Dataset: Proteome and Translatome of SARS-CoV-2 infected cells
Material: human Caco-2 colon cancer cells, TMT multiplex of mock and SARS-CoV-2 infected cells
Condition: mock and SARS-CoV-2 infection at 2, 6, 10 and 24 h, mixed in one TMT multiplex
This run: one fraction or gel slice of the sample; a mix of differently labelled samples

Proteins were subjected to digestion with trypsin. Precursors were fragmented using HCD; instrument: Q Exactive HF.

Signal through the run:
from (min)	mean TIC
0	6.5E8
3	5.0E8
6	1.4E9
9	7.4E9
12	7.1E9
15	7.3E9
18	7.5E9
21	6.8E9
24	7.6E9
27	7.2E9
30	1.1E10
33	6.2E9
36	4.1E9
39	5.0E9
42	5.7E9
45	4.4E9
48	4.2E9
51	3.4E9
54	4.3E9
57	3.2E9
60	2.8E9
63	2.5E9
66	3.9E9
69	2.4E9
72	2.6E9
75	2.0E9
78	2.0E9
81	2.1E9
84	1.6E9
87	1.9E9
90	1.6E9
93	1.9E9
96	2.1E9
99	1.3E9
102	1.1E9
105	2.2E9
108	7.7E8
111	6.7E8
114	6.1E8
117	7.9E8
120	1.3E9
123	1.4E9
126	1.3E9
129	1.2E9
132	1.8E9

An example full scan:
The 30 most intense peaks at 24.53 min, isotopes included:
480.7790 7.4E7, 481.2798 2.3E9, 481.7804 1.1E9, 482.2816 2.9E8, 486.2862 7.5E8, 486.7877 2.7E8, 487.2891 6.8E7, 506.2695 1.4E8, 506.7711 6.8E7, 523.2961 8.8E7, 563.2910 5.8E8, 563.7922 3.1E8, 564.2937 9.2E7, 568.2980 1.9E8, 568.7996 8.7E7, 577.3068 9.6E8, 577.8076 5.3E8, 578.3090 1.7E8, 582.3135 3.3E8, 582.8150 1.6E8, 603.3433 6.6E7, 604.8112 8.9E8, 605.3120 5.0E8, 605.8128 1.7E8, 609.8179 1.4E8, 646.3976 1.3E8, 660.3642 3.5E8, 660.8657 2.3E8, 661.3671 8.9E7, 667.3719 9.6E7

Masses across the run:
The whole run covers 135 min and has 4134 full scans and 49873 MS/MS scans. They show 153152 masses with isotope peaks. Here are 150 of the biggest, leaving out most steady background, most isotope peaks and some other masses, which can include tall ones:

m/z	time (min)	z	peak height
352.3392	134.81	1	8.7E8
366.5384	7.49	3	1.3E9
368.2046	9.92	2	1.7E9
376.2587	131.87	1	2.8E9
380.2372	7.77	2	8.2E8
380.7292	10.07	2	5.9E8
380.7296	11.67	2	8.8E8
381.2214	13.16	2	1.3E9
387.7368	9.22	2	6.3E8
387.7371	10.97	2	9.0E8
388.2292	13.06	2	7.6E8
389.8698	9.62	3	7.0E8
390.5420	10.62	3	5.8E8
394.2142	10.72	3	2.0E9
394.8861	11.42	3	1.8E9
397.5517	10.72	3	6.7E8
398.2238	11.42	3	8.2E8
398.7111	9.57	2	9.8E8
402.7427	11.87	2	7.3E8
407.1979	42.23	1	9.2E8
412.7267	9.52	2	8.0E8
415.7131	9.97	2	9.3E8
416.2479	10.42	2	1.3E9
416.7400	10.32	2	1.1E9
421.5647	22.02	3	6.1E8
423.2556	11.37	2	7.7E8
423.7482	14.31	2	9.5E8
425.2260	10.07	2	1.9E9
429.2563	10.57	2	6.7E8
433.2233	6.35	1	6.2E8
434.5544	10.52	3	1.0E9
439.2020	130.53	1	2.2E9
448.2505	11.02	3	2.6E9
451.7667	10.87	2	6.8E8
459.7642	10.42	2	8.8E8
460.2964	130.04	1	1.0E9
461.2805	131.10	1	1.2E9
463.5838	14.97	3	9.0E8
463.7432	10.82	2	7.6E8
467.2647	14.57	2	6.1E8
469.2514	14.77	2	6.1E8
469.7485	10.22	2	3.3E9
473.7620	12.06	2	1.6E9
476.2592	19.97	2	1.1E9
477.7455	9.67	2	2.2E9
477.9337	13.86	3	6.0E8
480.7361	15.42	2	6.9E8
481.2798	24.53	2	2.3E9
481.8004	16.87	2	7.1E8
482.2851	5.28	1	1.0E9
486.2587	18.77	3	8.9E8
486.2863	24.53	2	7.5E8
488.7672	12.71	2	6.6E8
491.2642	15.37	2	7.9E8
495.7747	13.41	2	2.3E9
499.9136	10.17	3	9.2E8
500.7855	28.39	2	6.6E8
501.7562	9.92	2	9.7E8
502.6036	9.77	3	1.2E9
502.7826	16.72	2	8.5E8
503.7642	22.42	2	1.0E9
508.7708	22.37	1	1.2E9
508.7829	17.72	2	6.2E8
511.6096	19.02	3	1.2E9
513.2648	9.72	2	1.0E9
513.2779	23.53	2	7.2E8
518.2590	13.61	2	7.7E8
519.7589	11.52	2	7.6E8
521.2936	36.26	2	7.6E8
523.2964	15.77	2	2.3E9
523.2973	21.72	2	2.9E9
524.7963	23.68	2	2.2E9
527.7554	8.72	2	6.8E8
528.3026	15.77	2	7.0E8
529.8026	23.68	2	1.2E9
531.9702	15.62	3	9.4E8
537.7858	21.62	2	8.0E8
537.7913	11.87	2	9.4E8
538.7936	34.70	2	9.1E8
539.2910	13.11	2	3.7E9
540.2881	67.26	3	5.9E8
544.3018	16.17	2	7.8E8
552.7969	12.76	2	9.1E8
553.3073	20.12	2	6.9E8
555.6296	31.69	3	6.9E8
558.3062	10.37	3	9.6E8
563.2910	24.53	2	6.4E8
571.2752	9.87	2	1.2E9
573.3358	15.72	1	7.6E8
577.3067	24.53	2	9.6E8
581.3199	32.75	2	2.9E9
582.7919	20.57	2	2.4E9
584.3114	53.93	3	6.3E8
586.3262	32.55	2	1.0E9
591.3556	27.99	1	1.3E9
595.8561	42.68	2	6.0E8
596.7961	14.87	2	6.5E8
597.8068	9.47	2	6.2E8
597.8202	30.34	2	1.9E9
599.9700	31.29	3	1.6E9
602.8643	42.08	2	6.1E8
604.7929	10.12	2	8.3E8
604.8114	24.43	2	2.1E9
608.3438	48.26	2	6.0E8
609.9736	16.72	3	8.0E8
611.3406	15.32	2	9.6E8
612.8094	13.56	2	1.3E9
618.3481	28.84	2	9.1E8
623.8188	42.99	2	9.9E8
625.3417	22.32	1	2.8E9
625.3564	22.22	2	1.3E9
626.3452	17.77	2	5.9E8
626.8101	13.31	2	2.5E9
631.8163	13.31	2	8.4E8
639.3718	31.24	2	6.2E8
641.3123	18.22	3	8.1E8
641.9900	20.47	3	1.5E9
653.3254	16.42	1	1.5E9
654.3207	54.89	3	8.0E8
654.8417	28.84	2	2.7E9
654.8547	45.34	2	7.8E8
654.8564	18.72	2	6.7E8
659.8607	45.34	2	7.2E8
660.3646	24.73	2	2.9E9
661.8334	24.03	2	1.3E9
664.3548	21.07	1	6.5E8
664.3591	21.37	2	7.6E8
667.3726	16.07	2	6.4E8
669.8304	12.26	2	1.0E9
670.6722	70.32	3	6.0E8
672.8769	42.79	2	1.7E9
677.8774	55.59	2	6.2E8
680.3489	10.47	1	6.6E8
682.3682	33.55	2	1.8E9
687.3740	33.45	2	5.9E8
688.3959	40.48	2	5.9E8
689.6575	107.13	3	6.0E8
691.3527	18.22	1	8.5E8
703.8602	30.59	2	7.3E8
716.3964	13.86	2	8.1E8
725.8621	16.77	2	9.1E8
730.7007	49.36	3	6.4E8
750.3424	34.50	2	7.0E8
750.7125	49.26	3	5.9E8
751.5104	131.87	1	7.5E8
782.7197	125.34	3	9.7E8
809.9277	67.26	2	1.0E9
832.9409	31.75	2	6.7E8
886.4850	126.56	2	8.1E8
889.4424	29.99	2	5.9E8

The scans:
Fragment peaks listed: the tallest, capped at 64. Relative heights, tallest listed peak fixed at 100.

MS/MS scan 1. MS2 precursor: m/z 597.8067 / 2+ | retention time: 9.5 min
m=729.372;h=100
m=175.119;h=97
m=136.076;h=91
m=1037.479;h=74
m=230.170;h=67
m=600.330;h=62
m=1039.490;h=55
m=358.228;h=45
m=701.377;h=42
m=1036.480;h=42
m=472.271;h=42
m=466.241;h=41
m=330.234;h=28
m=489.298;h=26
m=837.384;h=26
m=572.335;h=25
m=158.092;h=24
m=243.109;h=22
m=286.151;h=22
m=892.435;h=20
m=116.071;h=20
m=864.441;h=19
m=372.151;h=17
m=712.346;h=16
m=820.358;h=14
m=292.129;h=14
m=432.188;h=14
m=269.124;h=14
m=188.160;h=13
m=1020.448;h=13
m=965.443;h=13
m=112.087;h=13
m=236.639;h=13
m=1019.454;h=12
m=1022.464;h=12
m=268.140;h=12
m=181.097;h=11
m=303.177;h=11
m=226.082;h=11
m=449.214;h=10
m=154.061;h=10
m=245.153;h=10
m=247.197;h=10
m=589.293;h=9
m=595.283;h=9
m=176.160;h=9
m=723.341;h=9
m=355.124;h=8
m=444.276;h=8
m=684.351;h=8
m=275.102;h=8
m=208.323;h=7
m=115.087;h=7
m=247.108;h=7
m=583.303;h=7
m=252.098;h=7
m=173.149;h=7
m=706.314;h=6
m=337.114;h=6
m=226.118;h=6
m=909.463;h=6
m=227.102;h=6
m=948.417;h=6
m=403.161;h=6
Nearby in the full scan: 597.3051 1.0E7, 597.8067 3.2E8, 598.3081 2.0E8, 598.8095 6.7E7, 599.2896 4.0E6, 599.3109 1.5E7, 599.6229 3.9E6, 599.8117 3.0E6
Proposed sequence: [+229.1629]-QNQEYQR
ID confidence: 99%
From: Keratin, type I cytoskeletal 19 (KRT19, P08727) (or a close relative)
Explained peaks: 112.087 is immonium R-NH3 | 136.076 is immonium Y | 158.092 is y1-NH3 | 175.119 is y1 | 230.170 is cleaved tag | 243.109 is internal NQ | 286.151 is y2-NH3 | 292.129 is internal YQ | 303.177 is y2 | 330.234 is a1 | 358.228 is b1 | 372.151 is internal NQE | 444.276 is a2 | 449.214 is y3-NH3 | 466.241 is y3 | 472.271 is b2 | 572.335 is a3 | 583.303 is b3-NH3 | 589.293 is parent-NH3++ | 595.283 is y4 | 600.330 is b3 | 701.377 is a4 | 706.314 is y5-NH3 | 712.346 is b4-NH3 | 723.341 is y5 | 729.372 is b4 | 820.358 is y6-NH3 | 837.384 is y6 | 864.441 is a5 | 892.435 is b5

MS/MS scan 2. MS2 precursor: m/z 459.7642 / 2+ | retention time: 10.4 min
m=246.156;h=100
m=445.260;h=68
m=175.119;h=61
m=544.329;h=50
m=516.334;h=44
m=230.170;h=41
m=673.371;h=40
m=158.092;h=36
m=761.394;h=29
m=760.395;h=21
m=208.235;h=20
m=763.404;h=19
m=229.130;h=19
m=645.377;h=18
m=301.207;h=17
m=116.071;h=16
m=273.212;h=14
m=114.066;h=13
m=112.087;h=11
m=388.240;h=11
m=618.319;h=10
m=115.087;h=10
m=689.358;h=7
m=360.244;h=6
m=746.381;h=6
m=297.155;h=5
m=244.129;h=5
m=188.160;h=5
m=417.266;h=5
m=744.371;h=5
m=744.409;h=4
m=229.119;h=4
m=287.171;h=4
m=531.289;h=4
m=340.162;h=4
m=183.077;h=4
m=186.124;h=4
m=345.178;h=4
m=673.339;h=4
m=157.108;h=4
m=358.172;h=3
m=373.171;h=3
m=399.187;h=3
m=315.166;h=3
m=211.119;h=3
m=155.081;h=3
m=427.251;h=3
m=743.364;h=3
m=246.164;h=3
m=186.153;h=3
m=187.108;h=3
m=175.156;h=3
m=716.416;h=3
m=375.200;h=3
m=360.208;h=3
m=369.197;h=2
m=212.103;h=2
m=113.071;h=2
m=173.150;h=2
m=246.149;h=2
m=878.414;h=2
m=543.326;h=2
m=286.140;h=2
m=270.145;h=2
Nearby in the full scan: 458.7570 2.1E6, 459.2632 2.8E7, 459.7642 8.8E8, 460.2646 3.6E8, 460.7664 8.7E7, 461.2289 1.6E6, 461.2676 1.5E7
Proposed sequence: [+229.1629]-ASGVEAR
ID confidence: 99%
From: Endoplasmic reticulum resident protein 29 (ERP29, P30040)
Explained peaks: 112.087 is immonium R-NH3 | 157.108 is y1-H2O | 158.092 is y1-NH3 | 175.119 is y1 | 229.119 is internal VE | 229.130 is y2-NH3 | 230.170 is cleaved tag | 244.129 is internal SGV | 246.156 is y2 | 273.212 is a1 | 286.140 is internal GVE | 301.207 is b1 | 358.172 is y3-NH3 | 360.244 is a2 | 373.171 is internal SGVE | 375.200 is y3 | 388.240 is b2 | 417.266 is a3 | 427.251 is b3-H2O | 445.260 is b3 | 516.334 is a4 | 531.289 is y5 | 544.329 is b4 | 618.319 is y6 | 645.377 is a5 | 673.371 is b5 | 716.416 is a6 | 744.409 is b6

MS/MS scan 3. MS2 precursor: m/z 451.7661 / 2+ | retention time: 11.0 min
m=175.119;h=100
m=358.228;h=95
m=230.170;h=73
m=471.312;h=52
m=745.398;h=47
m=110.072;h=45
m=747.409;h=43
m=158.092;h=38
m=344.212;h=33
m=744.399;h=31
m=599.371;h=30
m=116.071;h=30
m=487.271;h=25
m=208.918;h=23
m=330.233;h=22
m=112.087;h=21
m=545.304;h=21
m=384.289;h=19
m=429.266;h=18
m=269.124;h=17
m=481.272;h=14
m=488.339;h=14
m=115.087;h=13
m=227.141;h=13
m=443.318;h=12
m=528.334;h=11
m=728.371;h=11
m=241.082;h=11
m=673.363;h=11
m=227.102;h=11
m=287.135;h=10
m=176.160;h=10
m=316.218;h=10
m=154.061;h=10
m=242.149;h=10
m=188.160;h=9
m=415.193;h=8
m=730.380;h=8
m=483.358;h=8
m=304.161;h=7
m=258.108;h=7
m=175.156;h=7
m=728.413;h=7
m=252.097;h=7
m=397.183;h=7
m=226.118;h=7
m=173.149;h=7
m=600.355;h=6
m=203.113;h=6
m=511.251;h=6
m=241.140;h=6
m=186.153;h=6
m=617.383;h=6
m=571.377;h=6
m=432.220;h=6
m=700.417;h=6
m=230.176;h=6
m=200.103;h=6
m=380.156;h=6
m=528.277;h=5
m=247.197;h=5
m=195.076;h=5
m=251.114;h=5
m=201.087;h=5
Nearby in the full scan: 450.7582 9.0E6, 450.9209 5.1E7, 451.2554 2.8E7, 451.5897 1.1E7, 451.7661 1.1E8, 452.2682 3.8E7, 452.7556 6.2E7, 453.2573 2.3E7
Proposed sequence: [+229.1629]-AGAVAER
ID confidence: 95%
From: Beta-hexosaminidase subunit alpha (HEXA, P06865)
Explained peaks: 112.087 is immonium R-NH3 | 158.092 is y1-NH3 | 175.119 is y1 | 230.170 is cleaved tag | 242.149 is internal AVA | 287.135 is y2-NH3 | 304.161 is y2 | 330.233 is a2 | 358.228 is b2 | 429.266 is b3 | 528.277 is y5-NH3 | 528.334 is b4 | 545.304 is y5 | 571.377 is a5 | 599.371 is b5 | 700.417 is a6 | 728.413 is b6

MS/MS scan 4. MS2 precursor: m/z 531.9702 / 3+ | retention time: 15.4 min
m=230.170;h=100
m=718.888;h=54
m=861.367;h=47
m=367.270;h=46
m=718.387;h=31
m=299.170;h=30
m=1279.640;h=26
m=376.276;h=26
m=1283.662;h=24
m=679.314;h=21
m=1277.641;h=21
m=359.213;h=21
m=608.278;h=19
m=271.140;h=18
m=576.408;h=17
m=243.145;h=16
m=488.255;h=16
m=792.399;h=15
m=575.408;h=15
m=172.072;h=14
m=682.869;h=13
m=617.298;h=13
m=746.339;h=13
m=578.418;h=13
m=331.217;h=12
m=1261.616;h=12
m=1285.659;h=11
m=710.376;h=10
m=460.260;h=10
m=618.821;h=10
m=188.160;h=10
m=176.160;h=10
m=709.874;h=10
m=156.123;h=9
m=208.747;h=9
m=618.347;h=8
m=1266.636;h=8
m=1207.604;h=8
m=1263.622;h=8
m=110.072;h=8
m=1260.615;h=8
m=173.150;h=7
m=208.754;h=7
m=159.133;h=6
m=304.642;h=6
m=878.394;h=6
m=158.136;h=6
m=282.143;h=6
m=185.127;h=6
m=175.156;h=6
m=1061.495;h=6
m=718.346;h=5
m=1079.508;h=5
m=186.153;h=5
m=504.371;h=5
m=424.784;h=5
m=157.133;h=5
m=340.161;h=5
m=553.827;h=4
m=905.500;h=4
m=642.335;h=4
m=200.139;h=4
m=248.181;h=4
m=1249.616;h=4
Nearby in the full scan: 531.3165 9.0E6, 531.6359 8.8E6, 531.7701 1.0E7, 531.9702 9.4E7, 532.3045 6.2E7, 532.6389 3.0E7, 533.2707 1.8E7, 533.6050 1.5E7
Proposed sequence: [+229.1629]-EEEEDK[+229.1629]K[+229.1629]
ID confidence: 99%
From: Calreticulin (CALR, P27797)
Explained peaks: 230.170 is cleaved tag | 331.217 is a1 | 359.213 is b1 | 367.270 is y2++ | 376.276 is y1 | 424.784 is y3++ | 460.260 is a2 | 488.255 is b2 | 553.827 is y5++ | 617.298 is b3 | 618.347 is y6++ | 718.346 is a4 | 746.339 is b4 | 861.367 is b5

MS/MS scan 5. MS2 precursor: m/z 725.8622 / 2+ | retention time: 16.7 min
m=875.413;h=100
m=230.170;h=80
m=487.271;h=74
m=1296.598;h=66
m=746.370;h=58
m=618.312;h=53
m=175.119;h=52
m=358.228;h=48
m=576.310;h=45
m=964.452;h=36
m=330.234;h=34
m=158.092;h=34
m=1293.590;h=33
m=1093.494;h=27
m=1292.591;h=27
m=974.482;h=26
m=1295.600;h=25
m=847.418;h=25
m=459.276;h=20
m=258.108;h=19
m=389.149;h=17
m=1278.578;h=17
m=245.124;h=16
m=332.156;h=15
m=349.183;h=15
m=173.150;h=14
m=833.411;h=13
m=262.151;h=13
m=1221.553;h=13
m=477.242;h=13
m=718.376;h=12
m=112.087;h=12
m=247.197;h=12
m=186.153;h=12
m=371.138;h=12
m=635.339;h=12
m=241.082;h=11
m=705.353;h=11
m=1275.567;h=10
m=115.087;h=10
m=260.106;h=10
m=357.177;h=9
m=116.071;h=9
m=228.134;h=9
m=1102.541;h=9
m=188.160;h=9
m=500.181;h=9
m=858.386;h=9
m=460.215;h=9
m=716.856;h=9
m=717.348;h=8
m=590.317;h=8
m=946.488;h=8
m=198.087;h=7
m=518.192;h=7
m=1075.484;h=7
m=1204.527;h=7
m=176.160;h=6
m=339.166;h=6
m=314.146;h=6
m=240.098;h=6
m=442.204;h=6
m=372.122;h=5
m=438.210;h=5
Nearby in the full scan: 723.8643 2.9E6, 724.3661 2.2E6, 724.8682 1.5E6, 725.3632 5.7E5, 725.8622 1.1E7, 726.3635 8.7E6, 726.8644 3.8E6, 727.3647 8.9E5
Proposed sequence: [+229.1629]-QEMQEVQSSR
ID confidence: 99%
From: Heterogeneous nuclear ribonucleoproteins A2/B1 (HNRNPA2B1, P22626)
Explained peaks: 112.087 is immonium R-NH3 | 158.092 is y1-NH3 | 175.119 is y1 | 228.134 is internal VQ | 230.170 is cleaved tag | 240.098 is internal QE-H2O | 245.124 is y2-NH3 | 258.108 is internal QE | 260.106 is internal MQ | 262.151 is y2 | 330.234 is a1 | 332.156 is y3-NH3 | 339.166 is internal QEV-H2O | 349.183 is y3 | 357.177 is internal QEV | 358.228 is b1 | 371.138 is internal EMQ-H2O | 389.149 is internal EMQ | 459.276 is a2 | 460.215 is y4-NH3 | 477.242 is y4 | 487.271 is b2 | 518.192 is internal EMQE | 576.310 is y5 | 590.317 is a3 | 618.312 is b3 | 705.353 is y6 | 716.856 is parent-H2O++ | 717.348 is parent-NH3++ | 718.376 is a4 | 746.370 is b4 | 833.411 is y7 | 847.418 is a5 | 858.386 is b5-NH3 | 875.413 is b5 | 946.488 is a6 | 964.452 is y8 | 974.482 is b6 | 1075.484 is y9-H2O | 1093.494 is y9 | 1102.541 is b7

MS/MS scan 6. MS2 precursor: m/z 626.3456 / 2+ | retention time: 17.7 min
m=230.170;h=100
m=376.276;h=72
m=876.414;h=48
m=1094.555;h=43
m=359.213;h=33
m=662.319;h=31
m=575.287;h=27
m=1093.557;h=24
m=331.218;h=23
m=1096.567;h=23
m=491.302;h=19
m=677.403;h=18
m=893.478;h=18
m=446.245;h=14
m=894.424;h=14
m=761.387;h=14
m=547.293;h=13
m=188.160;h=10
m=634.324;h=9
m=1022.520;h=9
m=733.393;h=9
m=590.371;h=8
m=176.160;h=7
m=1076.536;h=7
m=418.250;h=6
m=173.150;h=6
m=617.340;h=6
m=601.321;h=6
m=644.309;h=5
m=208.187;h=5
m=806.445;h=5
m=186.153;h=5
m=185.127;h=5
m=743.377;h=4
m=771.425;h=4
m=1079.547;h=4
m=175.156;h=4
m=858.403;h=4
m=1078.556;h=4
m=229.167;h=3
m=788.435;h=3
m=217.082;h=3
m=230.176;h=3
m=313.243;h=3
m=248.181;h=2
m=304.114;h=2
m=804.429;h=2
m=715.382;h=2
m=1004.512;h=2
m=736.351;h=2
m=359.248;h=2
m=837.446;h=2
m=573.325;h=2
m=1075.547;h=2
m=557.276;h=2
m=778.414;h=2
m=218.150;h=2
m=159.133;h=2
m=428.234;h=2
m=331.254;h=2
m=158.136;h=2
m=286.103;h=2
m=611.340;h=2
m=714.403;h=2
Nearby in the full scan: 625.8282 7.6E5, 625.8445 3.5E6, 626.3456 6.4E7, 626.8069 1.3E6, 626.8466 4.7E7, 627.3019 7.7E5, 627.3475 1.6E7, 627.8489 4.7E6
Proposed sequence: [+229.1629]-ESESVDK[+229.1629]
ID confidence: 99%
From: Heterogeneous nuclear ribonucleoprotein D0 (HNRNPD, Q14103)
Explained peaks: 217.082 is internal SE | 230.170 is cleaved tag | 286.103 is internal SES-H2O | 304.114 is internal SES | 331.218 is a1 | 359.213 is b1 | 359.248 is y1-NH3 | 376.276 is y1 | 418.250 is a2 | 428.234 is b2-H2O | 446.245 is b2 | 491.302 is y2 | 547.293 is a3 | 557.276 is b3-H2O | 575.287 is b3 | 590.371 is y3 | 617.340 is parent-H2O++ | 634.324 is a4 | 644.309 is b4-H2O | 662.319 is b4 | 677.403 is y4 | 733.393 is a5 | 743.377 is b5-H2O | 761.387 is b5 | 788.435 is y5-H2O | 806.445 is y5 | 858.403 is b6-H2O | 876.414 is b6 | 893.478 is y6

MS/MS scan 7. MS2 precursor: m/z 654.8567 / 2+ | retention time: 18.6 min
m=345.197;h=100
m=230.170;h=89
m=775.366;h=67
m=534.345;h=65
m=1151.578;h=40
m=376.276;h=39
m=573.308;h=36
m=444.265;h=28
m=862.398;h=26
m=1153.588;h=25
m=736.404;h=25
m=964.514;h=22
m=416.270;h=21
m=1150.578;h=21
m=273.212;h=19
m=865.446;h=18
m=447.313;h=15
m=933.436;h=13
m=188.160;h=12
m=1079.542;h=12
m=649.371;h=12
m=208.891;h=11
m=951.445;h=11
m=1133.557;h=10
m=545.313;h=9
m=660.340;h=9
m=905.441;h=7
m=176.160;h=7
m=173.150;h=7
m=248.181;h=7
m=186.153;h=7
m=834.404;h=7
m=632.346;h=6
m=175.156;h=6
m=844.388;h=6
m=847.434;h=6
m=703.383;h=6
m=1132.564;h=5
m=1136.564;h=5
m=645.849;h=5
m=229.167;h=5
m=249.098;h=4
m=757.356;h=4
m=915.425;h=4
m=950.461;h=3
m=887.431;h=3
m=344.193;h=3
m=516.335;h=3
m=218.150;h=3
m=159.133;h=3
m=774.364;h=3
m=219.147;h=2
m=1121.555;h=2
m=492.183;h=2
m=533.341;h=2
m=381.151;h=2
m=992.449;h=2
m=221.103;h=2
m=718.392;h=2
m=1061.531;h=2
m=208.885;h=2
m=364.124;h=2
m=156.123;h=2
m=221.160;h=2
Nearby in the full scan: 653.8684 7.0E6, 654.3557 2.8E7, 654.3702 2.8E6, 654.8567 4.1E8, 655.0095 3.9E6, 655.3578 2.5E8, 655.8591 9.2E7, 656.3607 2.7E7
Proposed sequence: [+229.1629]-DVESDSAK[+229.1629]
ID confidence: 99%
From: Protein disulfide-isomerase (P4HB, P07237)
Explained peaks: 230.170 is cleaved tag | 345.197 is b1 | 376.276 is y1 | 416.270 is a2 | 444.265 is b2 | 447.313 is y2 | 516.335 is y3-H2O | 534.345 is y3 | 545.313 is a3 | 573.308 is b3 | 632.346 is y4-NH3 | 645.849 is parent-H2O++ | 649.371 is y4 | 660.340 is b4 | 718.392 is y5-H2O | 736.404 is y5 | 757.356 is b5-H2O | 775.366 is b5 | 834.404 is a6 | 844.388 is b6-H2O | 847.434 is y6-H2O | 862.398 is b6 | 865.446 is y6 | 905.441 is a7 | 915.425 is b7-H2O | 933.436 is b7 | 964.514 is y7

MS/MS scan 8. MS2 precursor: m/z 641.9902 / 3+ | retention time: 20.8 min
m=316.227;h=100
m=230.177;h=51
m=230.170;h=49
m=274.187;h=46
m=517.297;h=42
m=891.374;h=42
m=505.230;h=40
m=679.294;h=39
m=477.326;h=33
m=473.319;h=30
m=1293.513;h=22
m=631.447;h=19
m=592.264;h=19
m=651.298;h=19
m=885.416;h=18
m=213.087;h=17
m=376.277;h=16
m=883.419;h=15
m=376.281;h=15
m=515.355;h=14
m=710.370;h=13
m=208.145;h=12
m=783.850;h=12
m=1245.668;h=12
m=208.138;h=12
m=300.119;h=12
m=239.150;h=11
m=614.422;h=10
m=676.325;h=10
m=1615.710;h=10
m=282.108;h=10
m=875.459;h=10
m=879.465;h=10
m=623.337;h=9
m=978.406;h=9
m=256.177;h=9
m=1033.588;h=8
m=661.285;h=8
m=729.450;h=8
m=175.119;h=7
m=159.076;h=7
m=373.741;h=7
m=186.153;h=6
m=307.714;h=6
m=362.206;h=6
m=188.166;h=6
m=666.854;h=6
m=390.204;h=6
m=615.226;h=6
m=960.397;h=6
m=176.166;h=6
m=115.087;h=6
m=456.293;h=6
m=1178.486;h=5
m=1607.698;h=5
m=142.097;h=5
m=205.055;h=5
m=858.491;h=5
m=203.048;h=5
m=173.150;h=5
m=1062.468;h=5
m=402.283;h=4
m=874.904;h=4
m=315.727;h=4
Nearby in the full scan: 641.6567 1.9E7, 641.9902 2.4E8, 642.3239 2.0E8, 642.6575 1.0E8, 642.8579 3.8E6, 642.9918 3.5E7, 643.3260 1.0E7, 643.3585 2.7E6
Proposed sequence: [+229.1629]-C[+57.0215]DSSPDSAEDVRK[+229.1629]
ID confidence: 99%
From: Alpha-2-HS-glycoprotein (AHSG, P12763, Bos taurus), a common contaminant
Explained peaks: 159.076 is internal SA | 213.087 is internal PD | 230.170 is cleaved tag | 256.177 is internal VR | 282.108 is internal SPD-H2O | 300.119 is internal SPD | 307.714 is y3-NH3++ | 316.227 is y3++ | 362.206 is a1 | 373.741 is y4++ | 376.277 is y1 | 390.204 is b1 | 505.230 is b2 | 515.355 is y2-NH3 | 517.297 is y7++ | 592.264 is b3 | 614.422 is y3-NH3 | 615.226 is internal PDSAED | 623.337 is y9++ | 631.447 is y3 | 651.298 is a4 | 661.285 is b4-H2O | 666.854 is y10++ | 679.294 is b4 | 710.370 is y11++ | 729.450 is y4-NH3 | 858.491 is y5-NH3 | 891.374 is b6 | 960.397 is b7-H2O | 978.406 is b7 | 1033.588 is y7 | 1178.486 is b9 | 1245.668 is y9 | 1293.513 is b10

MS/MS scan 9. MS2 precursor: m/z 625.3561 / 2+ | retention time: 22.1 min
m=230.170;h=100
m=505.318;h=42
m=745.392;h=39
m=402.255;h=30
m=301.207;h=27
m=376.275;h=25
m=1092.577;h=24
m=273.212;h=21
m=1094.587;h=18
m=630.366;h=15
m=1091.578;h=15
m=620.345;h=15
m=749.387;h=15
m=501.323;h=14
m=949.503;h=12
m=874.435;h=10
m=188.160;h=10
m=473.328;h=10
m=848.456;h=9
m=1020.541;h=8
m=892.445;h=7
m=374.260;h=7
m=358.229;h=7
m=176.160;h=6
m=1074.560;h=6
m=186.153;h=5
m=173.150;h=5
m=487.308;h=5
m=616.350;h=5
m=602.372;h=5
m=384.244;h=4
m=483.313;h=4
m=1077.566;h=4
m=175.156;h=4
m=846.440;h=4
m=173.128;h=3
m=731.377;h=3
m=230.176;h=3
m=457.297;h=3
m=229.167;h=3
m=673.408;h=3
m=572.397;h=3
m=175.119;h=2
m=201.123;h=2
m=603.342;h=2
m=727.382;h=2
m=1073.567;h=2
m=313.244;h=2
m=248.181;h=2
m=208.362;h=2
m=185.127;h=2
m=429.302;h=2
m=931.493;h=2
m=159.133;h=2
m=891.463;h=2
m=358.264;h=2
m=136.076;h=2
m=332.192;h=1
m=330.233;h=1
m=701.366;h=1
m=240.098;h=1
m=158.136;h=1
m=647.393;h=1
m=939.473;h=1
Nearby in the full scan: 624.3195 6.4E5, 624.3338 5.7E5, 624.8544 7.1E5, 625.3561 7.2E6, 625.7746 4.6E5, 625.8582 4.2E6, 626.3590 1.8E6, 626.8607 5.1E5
Proposed sequence: [+229.1629]-ATVEDEK[+229.1629]
ID confidence: 99%
From: Heat shock cognate 71 kDa protein (HSPA8, P11142)
Explained peaks: 173.128 is internal TV-CO | 201.123 is internal TV | 230.170 is cleaved tag | 273.212 is a1 | 301.207 is b1 | 358.264 is y1-H2O | 374.260 is a2 | 376.275 is y1 | 384.244 is b2-H2O | 402.255 is b2 | 473.328 is a3 | 483.313 is b3-H2O | 487.308 is y2-H2O | 501.323 is b3 | 505.318 is y2 | 602.372 is a4 | 616.350 is parent-H2O++ | 620.345 is y3 | 630.366 is b4 | 727.382 is b5-H2O | 731.377 is y4-H2O | 745.392 is b5 | 749.387 is y4 | 846.440 is a6 | 848.456 is y5 | 874.435 is b6 | 931.493 is y6-H2O | 949.503 is y6

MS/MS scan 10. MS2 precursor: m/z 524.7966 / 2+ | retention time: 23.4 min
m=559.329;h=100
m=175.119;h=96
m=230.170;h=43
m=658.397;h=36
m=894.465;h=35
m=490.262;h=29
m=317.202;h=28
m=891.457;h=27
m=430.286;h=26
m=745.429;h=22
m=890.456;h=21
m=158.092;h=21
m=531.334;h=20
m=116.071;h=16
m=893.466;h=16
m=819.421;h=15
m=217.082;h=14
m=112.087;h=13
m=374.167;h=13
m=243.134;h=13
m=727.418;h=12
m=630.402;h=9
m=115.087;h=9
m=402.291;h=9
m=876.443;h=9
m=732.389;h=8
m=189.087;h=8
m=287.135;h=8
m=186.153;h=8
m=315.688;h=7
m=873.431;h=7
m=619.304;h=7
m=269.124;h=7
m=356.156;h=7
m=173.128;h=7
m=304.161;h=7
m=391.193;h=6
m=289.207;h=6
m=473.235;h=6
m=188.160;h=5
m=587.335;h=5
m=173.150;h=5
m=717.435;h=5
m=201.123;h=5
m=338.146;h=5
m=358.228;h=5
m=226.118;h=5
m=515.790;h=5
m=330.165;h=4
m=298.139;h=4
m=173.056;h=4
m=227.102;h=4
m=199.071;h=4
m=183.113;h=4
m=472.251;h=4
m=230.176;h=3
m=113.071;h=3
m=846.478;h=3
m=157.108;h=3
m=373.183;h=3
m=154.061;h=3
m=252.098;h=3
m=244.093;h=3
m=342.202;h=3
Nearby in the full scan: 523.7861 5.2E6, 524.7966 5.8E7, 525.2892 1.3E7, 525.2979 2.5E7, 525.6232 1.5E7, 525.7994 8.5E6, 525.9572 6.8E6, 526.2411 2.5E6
Proposed sequence: [+229.1629]-SLEVSER
ID confidence: 95%
Alternative assignments: [+229.1629]-SIEVSER 5%
These differ only by I and L, which have the same mass.
From: cAMP-dependent protein kinase type II-alpha regulatory subunit (PRKAR2A, P13861) (or a close relative)
Explained peaks for the leading candidate: 112.087 is immonium R-NH3 | 157.108 is y1-H2O | 158.092 is y1-NH3 | 175.119 is y1 | 189.087 is internal SE-CO | 199.071 is internal SE-H2O | 217.082 is internal SE | 230.170 is cleaved tag | 243.134 is internal LE | 287.135 is y2-NH3 | 289.207 is a1 | 304.161 is y2 | 317.202 is b1 | 342.202 is internal LEV | 373.183 is y3-H2O | 374.167 is y3-NH3 | 391.193 is y3 | 402.291 is a2 | 430.286 is b2 | 472.251 is y4-H2O | 473.235 is y4-NH3 | 490.262 is y4 | 515.790 is parent-H2O++ | 531.334 is a3 | 559.329 is b3 | 619.304 is y5 | 630.402 is a4 | 658.397 is b4 | 717.435 is a5 | 727.418 is b5-H2O | 732.389 is y6 | 745.429 is b5

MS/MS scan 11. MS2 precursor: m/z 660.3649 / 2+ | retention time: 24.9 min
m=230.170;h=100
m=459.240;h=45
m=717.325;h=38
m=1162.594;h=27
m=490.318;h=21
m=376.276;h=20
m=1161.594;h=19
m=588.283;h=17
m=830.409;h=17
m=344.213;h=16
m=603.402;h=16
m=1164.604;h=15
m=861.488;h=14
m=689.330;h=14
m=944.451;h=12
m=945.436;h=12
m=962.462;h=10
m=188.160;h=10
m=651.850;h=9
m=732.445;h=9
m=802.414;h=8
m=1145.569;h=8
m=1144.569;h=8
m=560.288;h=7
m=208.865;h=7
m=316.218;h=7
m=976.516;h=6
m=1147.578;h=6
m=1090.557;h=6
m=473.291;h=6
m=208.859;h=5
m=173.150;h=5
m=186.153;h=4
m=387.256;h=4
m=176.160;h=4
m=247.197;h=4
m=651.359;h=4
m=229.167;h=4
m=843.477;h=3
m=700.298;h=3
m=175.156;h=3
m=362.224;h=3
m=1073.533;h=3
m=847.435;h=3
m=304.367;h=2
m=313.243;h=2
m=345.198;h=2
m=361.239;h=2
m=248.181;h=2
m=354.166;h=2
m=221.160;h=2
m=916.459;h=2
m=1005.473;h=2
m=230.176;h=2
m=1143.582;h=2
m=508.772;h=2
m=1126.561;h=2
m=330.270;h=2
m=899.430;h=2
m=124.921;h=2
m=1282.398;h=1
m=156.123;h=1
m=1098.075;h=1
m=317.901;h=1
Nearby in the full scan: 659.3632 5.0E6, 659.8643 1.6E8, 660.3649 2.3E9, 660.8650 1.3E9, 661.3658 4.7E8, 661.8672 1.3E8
Proposed sequence: [+229.1629]-NDEELNK[+229.1629]
ID confidence: 99%
From: Histone H2AX (H2AX, P16104) (or a close relative)
Explained peaks: 230.170 is cleaved tag | 316.218 is a1 | 344.213 is b1 | 376.276 is y1 | 459.240 is b2 | 473.291 is y2-NH3 | 490.318 is y2 | 560.288 is a3 | 588.283 is b3 | 603.402 is y3 | 651.359 is parent-H2O++ | 651.850 is parent-NH3++ | 689.330 is a4 | 700.298 is b4-NH3 | 717.325 is b4 | 732.445 is y4 | 802.414 is a5 | 830.409 is b5 | 843.477 is y5-H2O | 861.488 is y5 | 916.459 is a6 | 944.451 is b6 | 976.516 is y6

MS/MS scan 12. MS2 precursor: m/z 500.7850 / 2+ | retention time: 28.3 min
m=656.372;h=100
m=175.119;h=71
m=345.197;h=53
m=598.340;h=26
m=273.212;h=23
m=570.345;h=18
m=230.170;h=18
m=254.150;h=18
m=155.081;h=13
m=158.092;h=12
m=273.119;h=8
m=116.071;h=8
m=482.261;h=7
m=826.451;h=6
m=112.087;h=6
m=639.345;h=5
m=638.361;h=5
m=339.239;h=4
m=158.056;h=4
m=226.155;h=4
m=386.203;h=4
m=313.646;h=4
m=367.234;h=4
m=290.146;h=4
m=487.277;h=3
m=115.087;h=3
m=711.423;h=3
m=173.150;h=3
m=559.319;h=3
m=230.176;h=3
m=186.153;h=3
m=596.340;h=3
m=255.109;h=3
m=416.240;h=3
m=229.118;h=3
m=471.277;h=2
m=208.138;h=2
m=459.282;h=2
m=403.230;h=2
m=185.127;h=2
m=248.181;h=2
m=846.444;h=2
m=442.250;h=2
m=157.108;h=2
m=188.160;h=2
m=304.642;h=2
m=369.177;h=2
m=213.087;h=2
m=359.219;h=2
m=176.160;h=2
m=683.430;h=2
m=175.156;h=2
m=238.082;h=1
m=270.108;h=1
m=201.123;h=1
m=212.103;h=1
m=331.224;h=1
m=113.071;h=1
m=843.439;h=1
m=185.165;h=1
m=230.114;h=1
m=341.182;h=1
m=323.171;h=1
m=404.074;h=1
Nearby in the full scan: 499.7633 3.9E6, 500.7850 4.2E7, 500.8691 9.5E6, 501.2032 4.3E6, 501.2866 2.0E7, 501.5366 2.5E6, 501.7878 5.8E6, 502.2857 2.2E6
Proposed sequence: [+229.1629]-DPGVLDR
ID confidence: 99%
From: Protein S100-A11 (S100A11, P31949)
Explained peaks: 112.087 is immonium R-NH3 | 155.081 is internal PG | 157.108 is y1-H2O | 158.092 is y1-NH3 | 175.119 is y1 | 201.123 is internal LD-CO | 229.118 is internal LD | 230.170 is cleaved tag | 254.150 is internal PGV | 273.119 is y2-NH3 | 290.146 is y2 | 345.197 is b1 | 367.234 is internal PGVL | 386.203 is y3-NH3 | 403.230 is y3 | 442.250 is b2 | 471.277 is a3 | 482.261 is internal PGVLD | 559.319 is y5 | 570.345 is a4 | 598.340 is b4 | 638.361 is y6-H2O | 639.345 is y6-NH3 | 656.372 is y6 | 683.430 is a5 | 711.423 is b5 | 826.451 is b6

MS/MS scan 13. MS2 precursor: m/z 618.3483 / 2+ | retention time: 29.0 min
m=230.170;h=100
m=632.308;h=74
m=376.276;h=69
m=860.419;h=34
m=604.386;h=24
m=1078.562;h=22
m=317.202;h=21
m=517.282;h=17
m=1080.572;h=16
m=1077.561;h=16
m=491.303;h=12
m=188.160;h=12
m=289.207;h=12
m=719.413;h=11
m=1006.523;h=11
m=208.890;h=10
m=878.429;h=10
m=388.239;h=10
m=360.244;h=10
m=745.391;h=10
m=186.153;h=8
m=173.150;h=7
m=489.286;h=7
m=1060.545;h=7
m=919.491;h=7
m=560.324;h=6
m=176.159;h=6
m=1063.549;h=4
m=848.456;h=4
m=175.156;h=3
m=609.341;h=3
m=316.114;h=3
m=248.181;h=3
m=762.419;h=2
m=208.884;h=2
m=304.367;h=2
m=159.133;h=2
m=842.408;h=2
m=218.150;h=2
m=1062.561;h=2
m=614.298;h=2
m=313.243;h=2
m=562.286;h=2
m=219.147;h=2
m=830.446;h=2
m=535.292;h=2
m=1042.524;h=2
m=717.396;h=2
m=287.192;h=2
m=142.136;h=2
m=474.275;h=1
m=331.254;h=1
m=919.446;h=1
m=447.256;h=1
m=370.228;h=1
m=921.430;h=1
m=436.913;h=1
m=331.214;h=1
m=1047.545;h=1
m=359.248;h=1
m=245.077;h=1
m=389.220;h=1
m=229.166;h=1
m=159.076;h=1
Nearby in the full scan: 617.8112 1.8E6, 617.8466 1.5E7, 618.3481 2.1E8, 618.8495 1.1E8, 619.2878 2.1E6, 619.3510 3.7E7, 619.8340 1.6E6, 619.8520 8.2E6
Proposed sequence: [+229.1629]-SAEDLDK[+229.1629]
ID confidence: 99%
From: Glutathione S-transferase A1 (GSTA1, P08263) (or a close relative)
Explained peaks: 230.170 is cleaved tag | 245.077 is internal ED | 289.207 is a1 | 316.114 is internal AED | 317.202 is b1 | 359.248 is y1-NH3 | 360.244 is a2 | 370.228 is b2-H2O | 376.276 is y1 | 388.239 is b2 | 474.275 is y2-NH3 | 489.286 is a3 | 491.303 is y2 | 517.282 is b3 | 604.386 is y3 | 609.341 is parent-H2O++ | 614.298 is b4-H2O | 632.308 is b4 | 717.396 is a5 | 719.413 is y4 | 745.391 is b5 | 830.446 is y5-H2O | 842.408 is b6-H2O | 848.456 is y5 | 860.419 is b6 | 919.491 is y6

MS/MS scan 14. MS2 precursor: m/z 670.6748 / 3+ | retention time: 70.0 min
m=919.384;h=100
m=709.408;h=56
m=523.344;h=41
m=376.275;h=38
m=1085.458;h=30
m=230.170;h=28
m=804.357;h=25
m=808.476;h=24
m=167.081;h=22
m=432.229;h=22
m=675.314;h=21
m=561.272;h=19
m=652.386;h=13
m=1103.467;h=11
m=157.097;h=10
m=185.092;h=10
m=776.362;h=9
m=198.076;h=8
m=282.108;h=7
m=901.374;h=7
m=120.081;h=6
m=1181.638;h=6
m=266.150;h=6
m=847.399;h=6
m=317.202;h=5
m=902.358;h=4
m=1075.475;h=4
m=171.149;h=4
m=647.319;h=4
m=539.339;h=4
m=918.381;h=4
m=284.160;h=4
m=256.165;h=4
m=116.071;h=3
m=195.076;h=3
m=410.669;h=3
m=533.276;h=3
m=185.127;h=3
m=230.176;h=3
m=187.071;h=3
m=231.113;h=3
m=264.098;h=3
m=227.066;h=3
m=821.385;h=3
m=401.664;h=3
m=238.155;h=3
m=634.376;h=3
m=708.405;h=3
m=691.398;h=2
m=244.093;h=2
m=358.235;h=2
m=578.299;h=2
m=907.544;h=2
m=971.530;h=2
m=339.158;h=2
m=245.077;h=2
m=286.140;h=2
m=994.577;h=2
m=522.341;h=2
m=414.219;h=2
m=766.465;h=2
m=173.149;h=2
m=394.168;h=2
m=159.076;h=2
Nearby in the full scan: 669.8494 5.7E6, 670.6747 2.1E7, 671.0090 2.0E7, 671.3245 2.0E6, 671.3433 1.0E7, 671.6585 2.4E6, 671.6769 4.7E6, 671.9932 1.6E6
Proposed sequence: [+229.1629]-SDENEDPSVVGEFK[+229.1629]
ID confidence: 99%
From: Myoferlin (MYOF, Q9NZM1)
Explained peaks: 120.081 is immonium F | 157.097 is internal VG | 159.076 is internal GE-CO | 167.081 is internal PS-H2O | 185.092 is internal PS | 187.071 is internal GE | 227.066 is internal DE-H2O | 230.170 is cleaved tag | 244.093 is internal EN | 245.077 is internal DE | 256.165 is internal VVG | 266.150 is internal PSV-H2O | 284.160 is internal PSV | 286.140 is internal VGE | 317.202 is b1 | 376.275 is y1 | 414.219 is b2-H2O | 432.229 is b2 | 523.344 is y2 | 533.276 is a3 | 561.272 is b3 | 634.376 is y3-H2O | 647.319 is a4 | 652.386 is y3 | 675.314 is b4 | 691.398 is y4-H2O | 709.408 is y4 | 776.362 is a5 | 804.357 is b5 | 808.476 is y5 | 901.374 is b6-H2O | 902.358 is b6-NH3 | 907.544 is y6 | 919.384 is b6 | 994.577 is y7 | 1075.475 is a8 | 1085.458 is b8-H2O | 1103.467 is b8

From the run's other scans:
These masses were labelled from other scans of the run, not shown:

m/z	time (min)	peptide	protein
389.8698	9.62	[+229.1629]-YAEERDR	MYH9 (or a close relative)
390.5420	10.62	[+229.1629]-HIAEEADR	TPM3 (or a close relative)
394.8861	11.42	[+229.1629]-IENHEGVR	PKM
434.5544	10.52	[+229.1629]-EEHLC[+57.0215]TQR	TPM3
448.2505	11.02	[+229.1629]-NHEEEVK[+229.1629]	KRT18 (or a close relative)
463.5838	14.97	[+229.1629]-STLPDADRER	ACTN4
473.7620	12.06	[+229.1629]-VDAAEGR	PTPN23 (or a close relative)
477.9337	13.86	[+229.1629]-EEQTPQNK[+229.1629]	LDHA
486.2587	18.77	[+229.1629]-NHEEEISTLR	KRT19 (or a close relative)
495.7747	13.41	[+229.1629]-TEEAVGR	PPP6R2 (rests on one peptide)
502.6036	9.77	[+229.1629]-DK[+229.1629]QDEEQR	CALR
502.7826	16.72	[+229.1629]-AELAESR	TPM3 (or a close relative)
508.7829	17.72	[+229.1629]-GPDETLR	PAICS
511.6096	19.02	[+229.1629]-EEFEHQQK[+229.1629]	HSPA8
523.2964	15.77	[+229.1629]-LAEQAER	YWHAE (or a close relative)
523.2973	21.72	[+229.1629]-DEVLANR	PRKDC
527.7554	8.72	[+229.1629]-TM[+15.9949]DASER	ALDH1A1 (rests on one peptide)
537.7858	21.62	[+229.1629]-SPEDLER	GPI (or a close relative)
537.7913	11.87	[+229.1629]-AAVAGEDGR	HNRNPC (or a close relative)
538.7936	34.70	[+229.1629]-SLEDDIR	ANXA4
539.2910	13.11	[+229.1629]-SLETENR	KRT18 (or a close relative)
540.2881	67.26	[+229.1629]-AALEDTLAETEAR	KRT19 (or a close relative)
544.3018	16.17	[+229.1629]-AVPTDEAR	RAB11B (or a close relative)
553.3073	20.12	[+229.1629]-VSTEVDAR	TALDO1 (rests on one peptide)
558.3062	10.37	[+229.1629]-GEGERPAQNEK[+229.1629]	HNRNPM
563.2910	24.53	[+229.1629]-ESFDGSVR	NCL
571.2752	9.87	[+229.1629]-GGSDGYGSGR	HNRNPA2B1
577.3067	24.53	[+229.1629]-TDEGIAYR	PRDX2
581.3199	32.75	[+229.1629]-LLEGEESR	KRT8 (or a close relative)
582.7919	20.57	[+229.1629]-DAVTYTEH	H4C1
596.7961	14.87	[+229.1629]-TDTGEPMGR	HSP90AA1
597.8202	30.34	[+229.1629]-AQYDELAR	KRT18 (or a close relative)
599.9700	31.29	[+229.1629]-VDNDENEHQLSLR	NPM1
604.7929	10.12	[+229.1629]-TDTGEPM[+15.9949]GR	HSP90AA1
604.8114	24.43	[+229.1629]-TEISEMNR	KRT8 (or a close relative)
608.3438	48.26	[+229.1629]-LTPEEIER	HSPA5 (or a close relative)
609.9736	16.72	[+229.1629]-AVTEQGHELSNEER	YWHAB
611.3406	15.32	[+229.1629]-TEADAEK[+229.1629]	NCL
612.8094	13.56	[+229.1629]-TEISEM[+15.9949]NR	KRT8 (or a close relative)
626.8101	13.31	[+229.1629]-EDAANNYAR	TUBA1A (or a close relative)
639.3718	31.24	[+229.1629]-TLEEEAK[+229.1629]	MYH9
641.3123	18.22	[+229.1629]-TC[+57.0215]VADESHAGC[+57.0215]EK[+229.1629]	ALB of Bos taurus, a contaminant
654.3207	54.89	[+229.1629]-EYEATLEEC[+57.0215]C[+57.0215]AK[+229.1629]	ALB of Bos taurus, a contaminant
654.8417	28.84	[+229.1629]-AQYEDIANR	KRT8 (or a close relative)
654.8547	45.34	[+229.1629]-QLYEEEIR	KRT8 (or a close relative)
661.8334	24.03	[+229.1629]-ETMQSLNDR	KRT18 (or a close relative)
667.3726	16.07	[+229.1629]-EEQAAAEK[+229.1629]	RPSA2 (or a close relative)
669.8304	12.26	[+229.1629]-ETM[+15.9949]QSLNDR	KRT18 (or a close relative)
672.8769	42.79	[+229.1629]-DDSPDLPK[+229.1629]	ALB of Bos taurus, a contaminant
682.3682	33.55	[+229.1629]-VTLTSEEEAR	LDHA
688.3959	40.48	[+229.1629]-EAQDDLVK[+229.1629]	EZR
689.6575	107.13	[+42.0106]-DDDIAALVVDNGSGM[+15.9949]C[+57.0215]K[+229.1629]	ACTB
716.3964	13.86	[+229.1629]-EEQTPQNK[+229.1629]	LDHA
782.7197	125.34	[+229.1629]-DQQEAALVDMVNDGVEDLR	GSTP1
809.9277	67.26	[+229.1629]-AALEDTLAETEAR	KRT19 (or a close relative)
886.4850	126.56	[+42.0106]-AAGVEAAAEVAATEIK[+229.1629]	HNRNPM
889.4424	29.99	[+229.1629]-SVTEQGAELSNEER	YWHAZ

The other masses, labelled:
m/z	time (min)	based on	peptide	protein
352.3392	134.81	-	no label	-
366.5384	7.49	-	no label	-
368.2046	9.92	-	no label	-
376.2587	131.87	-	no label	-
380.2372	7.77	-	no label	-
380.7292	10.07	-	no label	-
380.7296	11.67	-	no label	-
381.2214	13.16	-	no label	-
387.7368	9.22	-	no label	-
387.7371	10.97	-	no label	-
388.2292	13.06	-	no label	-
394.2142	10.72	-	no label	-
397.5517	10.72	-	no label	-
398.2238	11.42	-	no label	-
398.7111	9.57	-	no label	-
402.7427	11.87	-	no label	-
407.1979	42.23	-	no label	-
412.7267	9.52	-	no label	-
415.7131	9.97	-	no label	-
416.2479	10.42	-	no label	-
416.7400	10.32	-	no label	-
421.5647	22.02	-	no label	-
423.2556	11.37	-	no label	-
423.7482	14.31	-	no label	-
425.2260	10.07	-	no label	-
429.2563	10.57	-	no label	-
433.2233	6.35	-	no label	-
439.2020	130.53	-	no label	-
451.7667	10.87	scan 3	[+229.1629]-AGAVAER	HEXA
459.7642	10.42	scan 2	[+229.1629]-ASGVEAR	ERP29
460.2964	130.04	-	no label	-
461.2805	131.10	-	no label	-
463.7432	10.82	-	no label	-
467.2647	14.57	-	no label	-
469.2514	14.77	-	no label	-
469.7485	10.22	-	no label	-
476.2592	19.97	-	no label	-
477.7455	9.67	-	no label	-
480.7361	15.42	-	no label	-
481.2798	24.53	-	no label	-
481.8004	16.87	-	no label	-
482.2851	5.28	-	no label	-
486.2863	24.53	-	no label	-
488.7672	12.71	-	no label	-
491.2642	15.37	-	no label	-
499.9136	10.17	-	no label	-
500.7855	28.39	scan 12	[+229.1629]-DPGVLDR	S100A11
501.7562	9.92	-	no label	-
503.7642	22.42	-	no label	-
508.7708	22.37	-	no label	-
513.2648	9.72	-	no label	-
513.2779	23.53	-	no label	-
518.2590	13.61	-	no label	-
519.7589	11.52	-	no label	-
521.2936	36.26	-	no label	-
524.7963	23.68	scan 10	[+229.1629]-SLEVSER	PRKAR2A (or a close relative)
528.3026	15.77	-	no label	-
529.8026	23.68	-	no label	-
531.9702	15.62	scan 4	[+229.1629]-EEEEDK[+229.1629]K[+229.1629]	CALR
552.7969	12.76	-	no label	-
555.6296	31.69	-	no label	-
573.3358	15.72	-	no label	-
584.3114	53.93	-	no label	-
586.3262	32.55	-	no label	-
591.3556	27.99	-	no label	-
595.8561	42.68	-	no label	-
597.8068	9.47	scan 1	[+229.1629]-QNQEYQR	KRT19 (or a close relative)
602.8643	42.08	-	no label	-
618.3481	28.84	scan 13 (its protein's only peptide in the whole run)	[+229.1629]-SAEDLDK[+229.1629]	GSTA1 (or a close relative) (rests on one peptide)
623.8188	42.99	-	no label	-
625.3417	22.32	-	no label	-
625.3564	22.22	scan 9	[+229.1629]-ATVEDEK[+229.1629]	HSPA8
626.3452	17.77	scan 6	[+229.1629]-ESESVDK[+229.1629]	HNRNPD
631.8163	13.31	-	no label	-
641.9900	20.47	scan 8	[+229.1629]-C[+57.0215]DSSPDSAEDVRK[+229.1629]	AHSG of Bos taurus, a contaminant
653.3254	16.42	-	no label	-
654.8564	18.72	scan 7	[+229.1629]-DVESDSAK[+229.1629]	P4HB
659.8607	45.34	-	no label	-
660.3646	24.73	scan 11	[+229.1629]-NDEELNK[+229.1629]	H2AX (or a close relative)
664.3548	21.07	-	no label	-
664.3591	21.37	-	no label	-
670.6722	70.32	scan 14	[+229.1629]-SDENEDPSVVGEFK[+229.1629]	MYOF
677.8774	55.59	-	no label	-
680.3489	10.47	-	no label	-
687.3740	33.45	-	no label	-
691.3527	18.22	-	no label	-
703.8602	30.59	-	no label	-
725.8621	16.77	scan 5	[+229.1629]-QEMQEVQSSR	HNRNPA2B1
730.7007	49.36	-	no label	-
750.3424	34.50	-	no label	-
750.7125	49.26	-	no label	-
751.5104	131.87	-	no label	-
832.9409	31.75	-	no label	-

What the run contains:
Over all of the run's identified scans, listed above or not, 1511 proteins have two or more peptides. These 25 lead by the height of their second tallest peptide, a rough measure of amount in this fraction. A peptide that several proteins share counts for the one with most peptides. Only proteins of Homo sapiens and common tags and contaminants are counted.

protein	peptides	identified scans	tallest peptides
Keratin, type II cytoskeletal 8 (KRT8, P05787)	10	56	2.9E9 2.7E9 2.1E9
Keratin, type I cytoskeletal 18 (KRT18, P05783)	16	45	3.7E9 2.6E9 1.9E9
Heat shock cognate 71 kDa protein (HSPA8, P11142)	3	14	1.3E9 1.2E9 6.2E8
Calreticulin (CALR, P27797)	5	8	1.2E9 9.4E8 2.9E7
Heterogeneous nuclear ribonucleoproteins A2/B1 (HNRNPA2B1, P22626)	6	10	1.2E9 9.1E8 1.6E8
Keratin, type I cytoskeletal 19 (KRT19, P08727)	9	38	1.0E9 8.9E8 6.2E8
Isoform 2 of Tropomyosin alpha-3 chain (TPM3, P06753-2)	17	57	1.0E9 8.5E8 5.8E8
Albumin (ALB, P02769, Bos taurus), a common contaminant	10	57	1.7E9 8.1E8 8.0E8
L-lactate dehydrogenase A chain (LDHA, P00338)	5	16	1.8E9 8.1E8 1.3E8
Heterogeneous nuclear ribonucleoprotein M (HNRNPM, P52272)	7	10	9.6E8 8.1E8 3.8E8
Nucleolin (NCL, P19338)	7	59	9.6E8 6.4E8 6.1E8
Myosin-9 (MYH9, P35579)	43	180	7.0E8 6.2E8 4.9E8
Actin, cytoplasmic 1 (ACTB, P60709)	7	125	1.5E9 6.0E8 4.8E8
Ezrin (EZR, P15311)	8	26	5.9E8 5.7E8 1.7E8
Vimentin (VIM, P08670)	12	51	5.6E8 4.9E8 3.1E8
Heterogeneous nuclear ribonucleoproteins C1/C2 (HNRNPC, P07910)	3	5	9.4E8 4.8E8 1.3E8
Peroxiredoxin-2 (PRDX2, P32119)	2	5	9.6E8 4.5E8
Annexin A2 (ANXA2, P07355)	6	56	9.6E8 4.4E8 2.4E8
Prelamin-A/C (LMNA, P02545)	14	40	5.6E8 4.4E8 3.6E8
Histone H2AX (H2AX, P16104)	2	10	2.9E9 4.4E8
Pyruvate kinase PKM (PKM, P14618)	9	31	1.8E9 4.0E8 3.7E8
Annexin A4 (ANXA4, P09525)	6	18	9.1E8 3.9E8 1.7E8
Protein disulfide-isomerase (P4HB, P07237)	10	31	6.7E8 3.8E8 2.8E8
RNA-binding motif protein, X chromosome (RBMX, P38159) (or a close relative)	6	9	4.3E8 3.5E8 2.6E8
Endoplasmin (HSP90B1, P14625)	10	63	5.3E8 3.4E8 2.0E8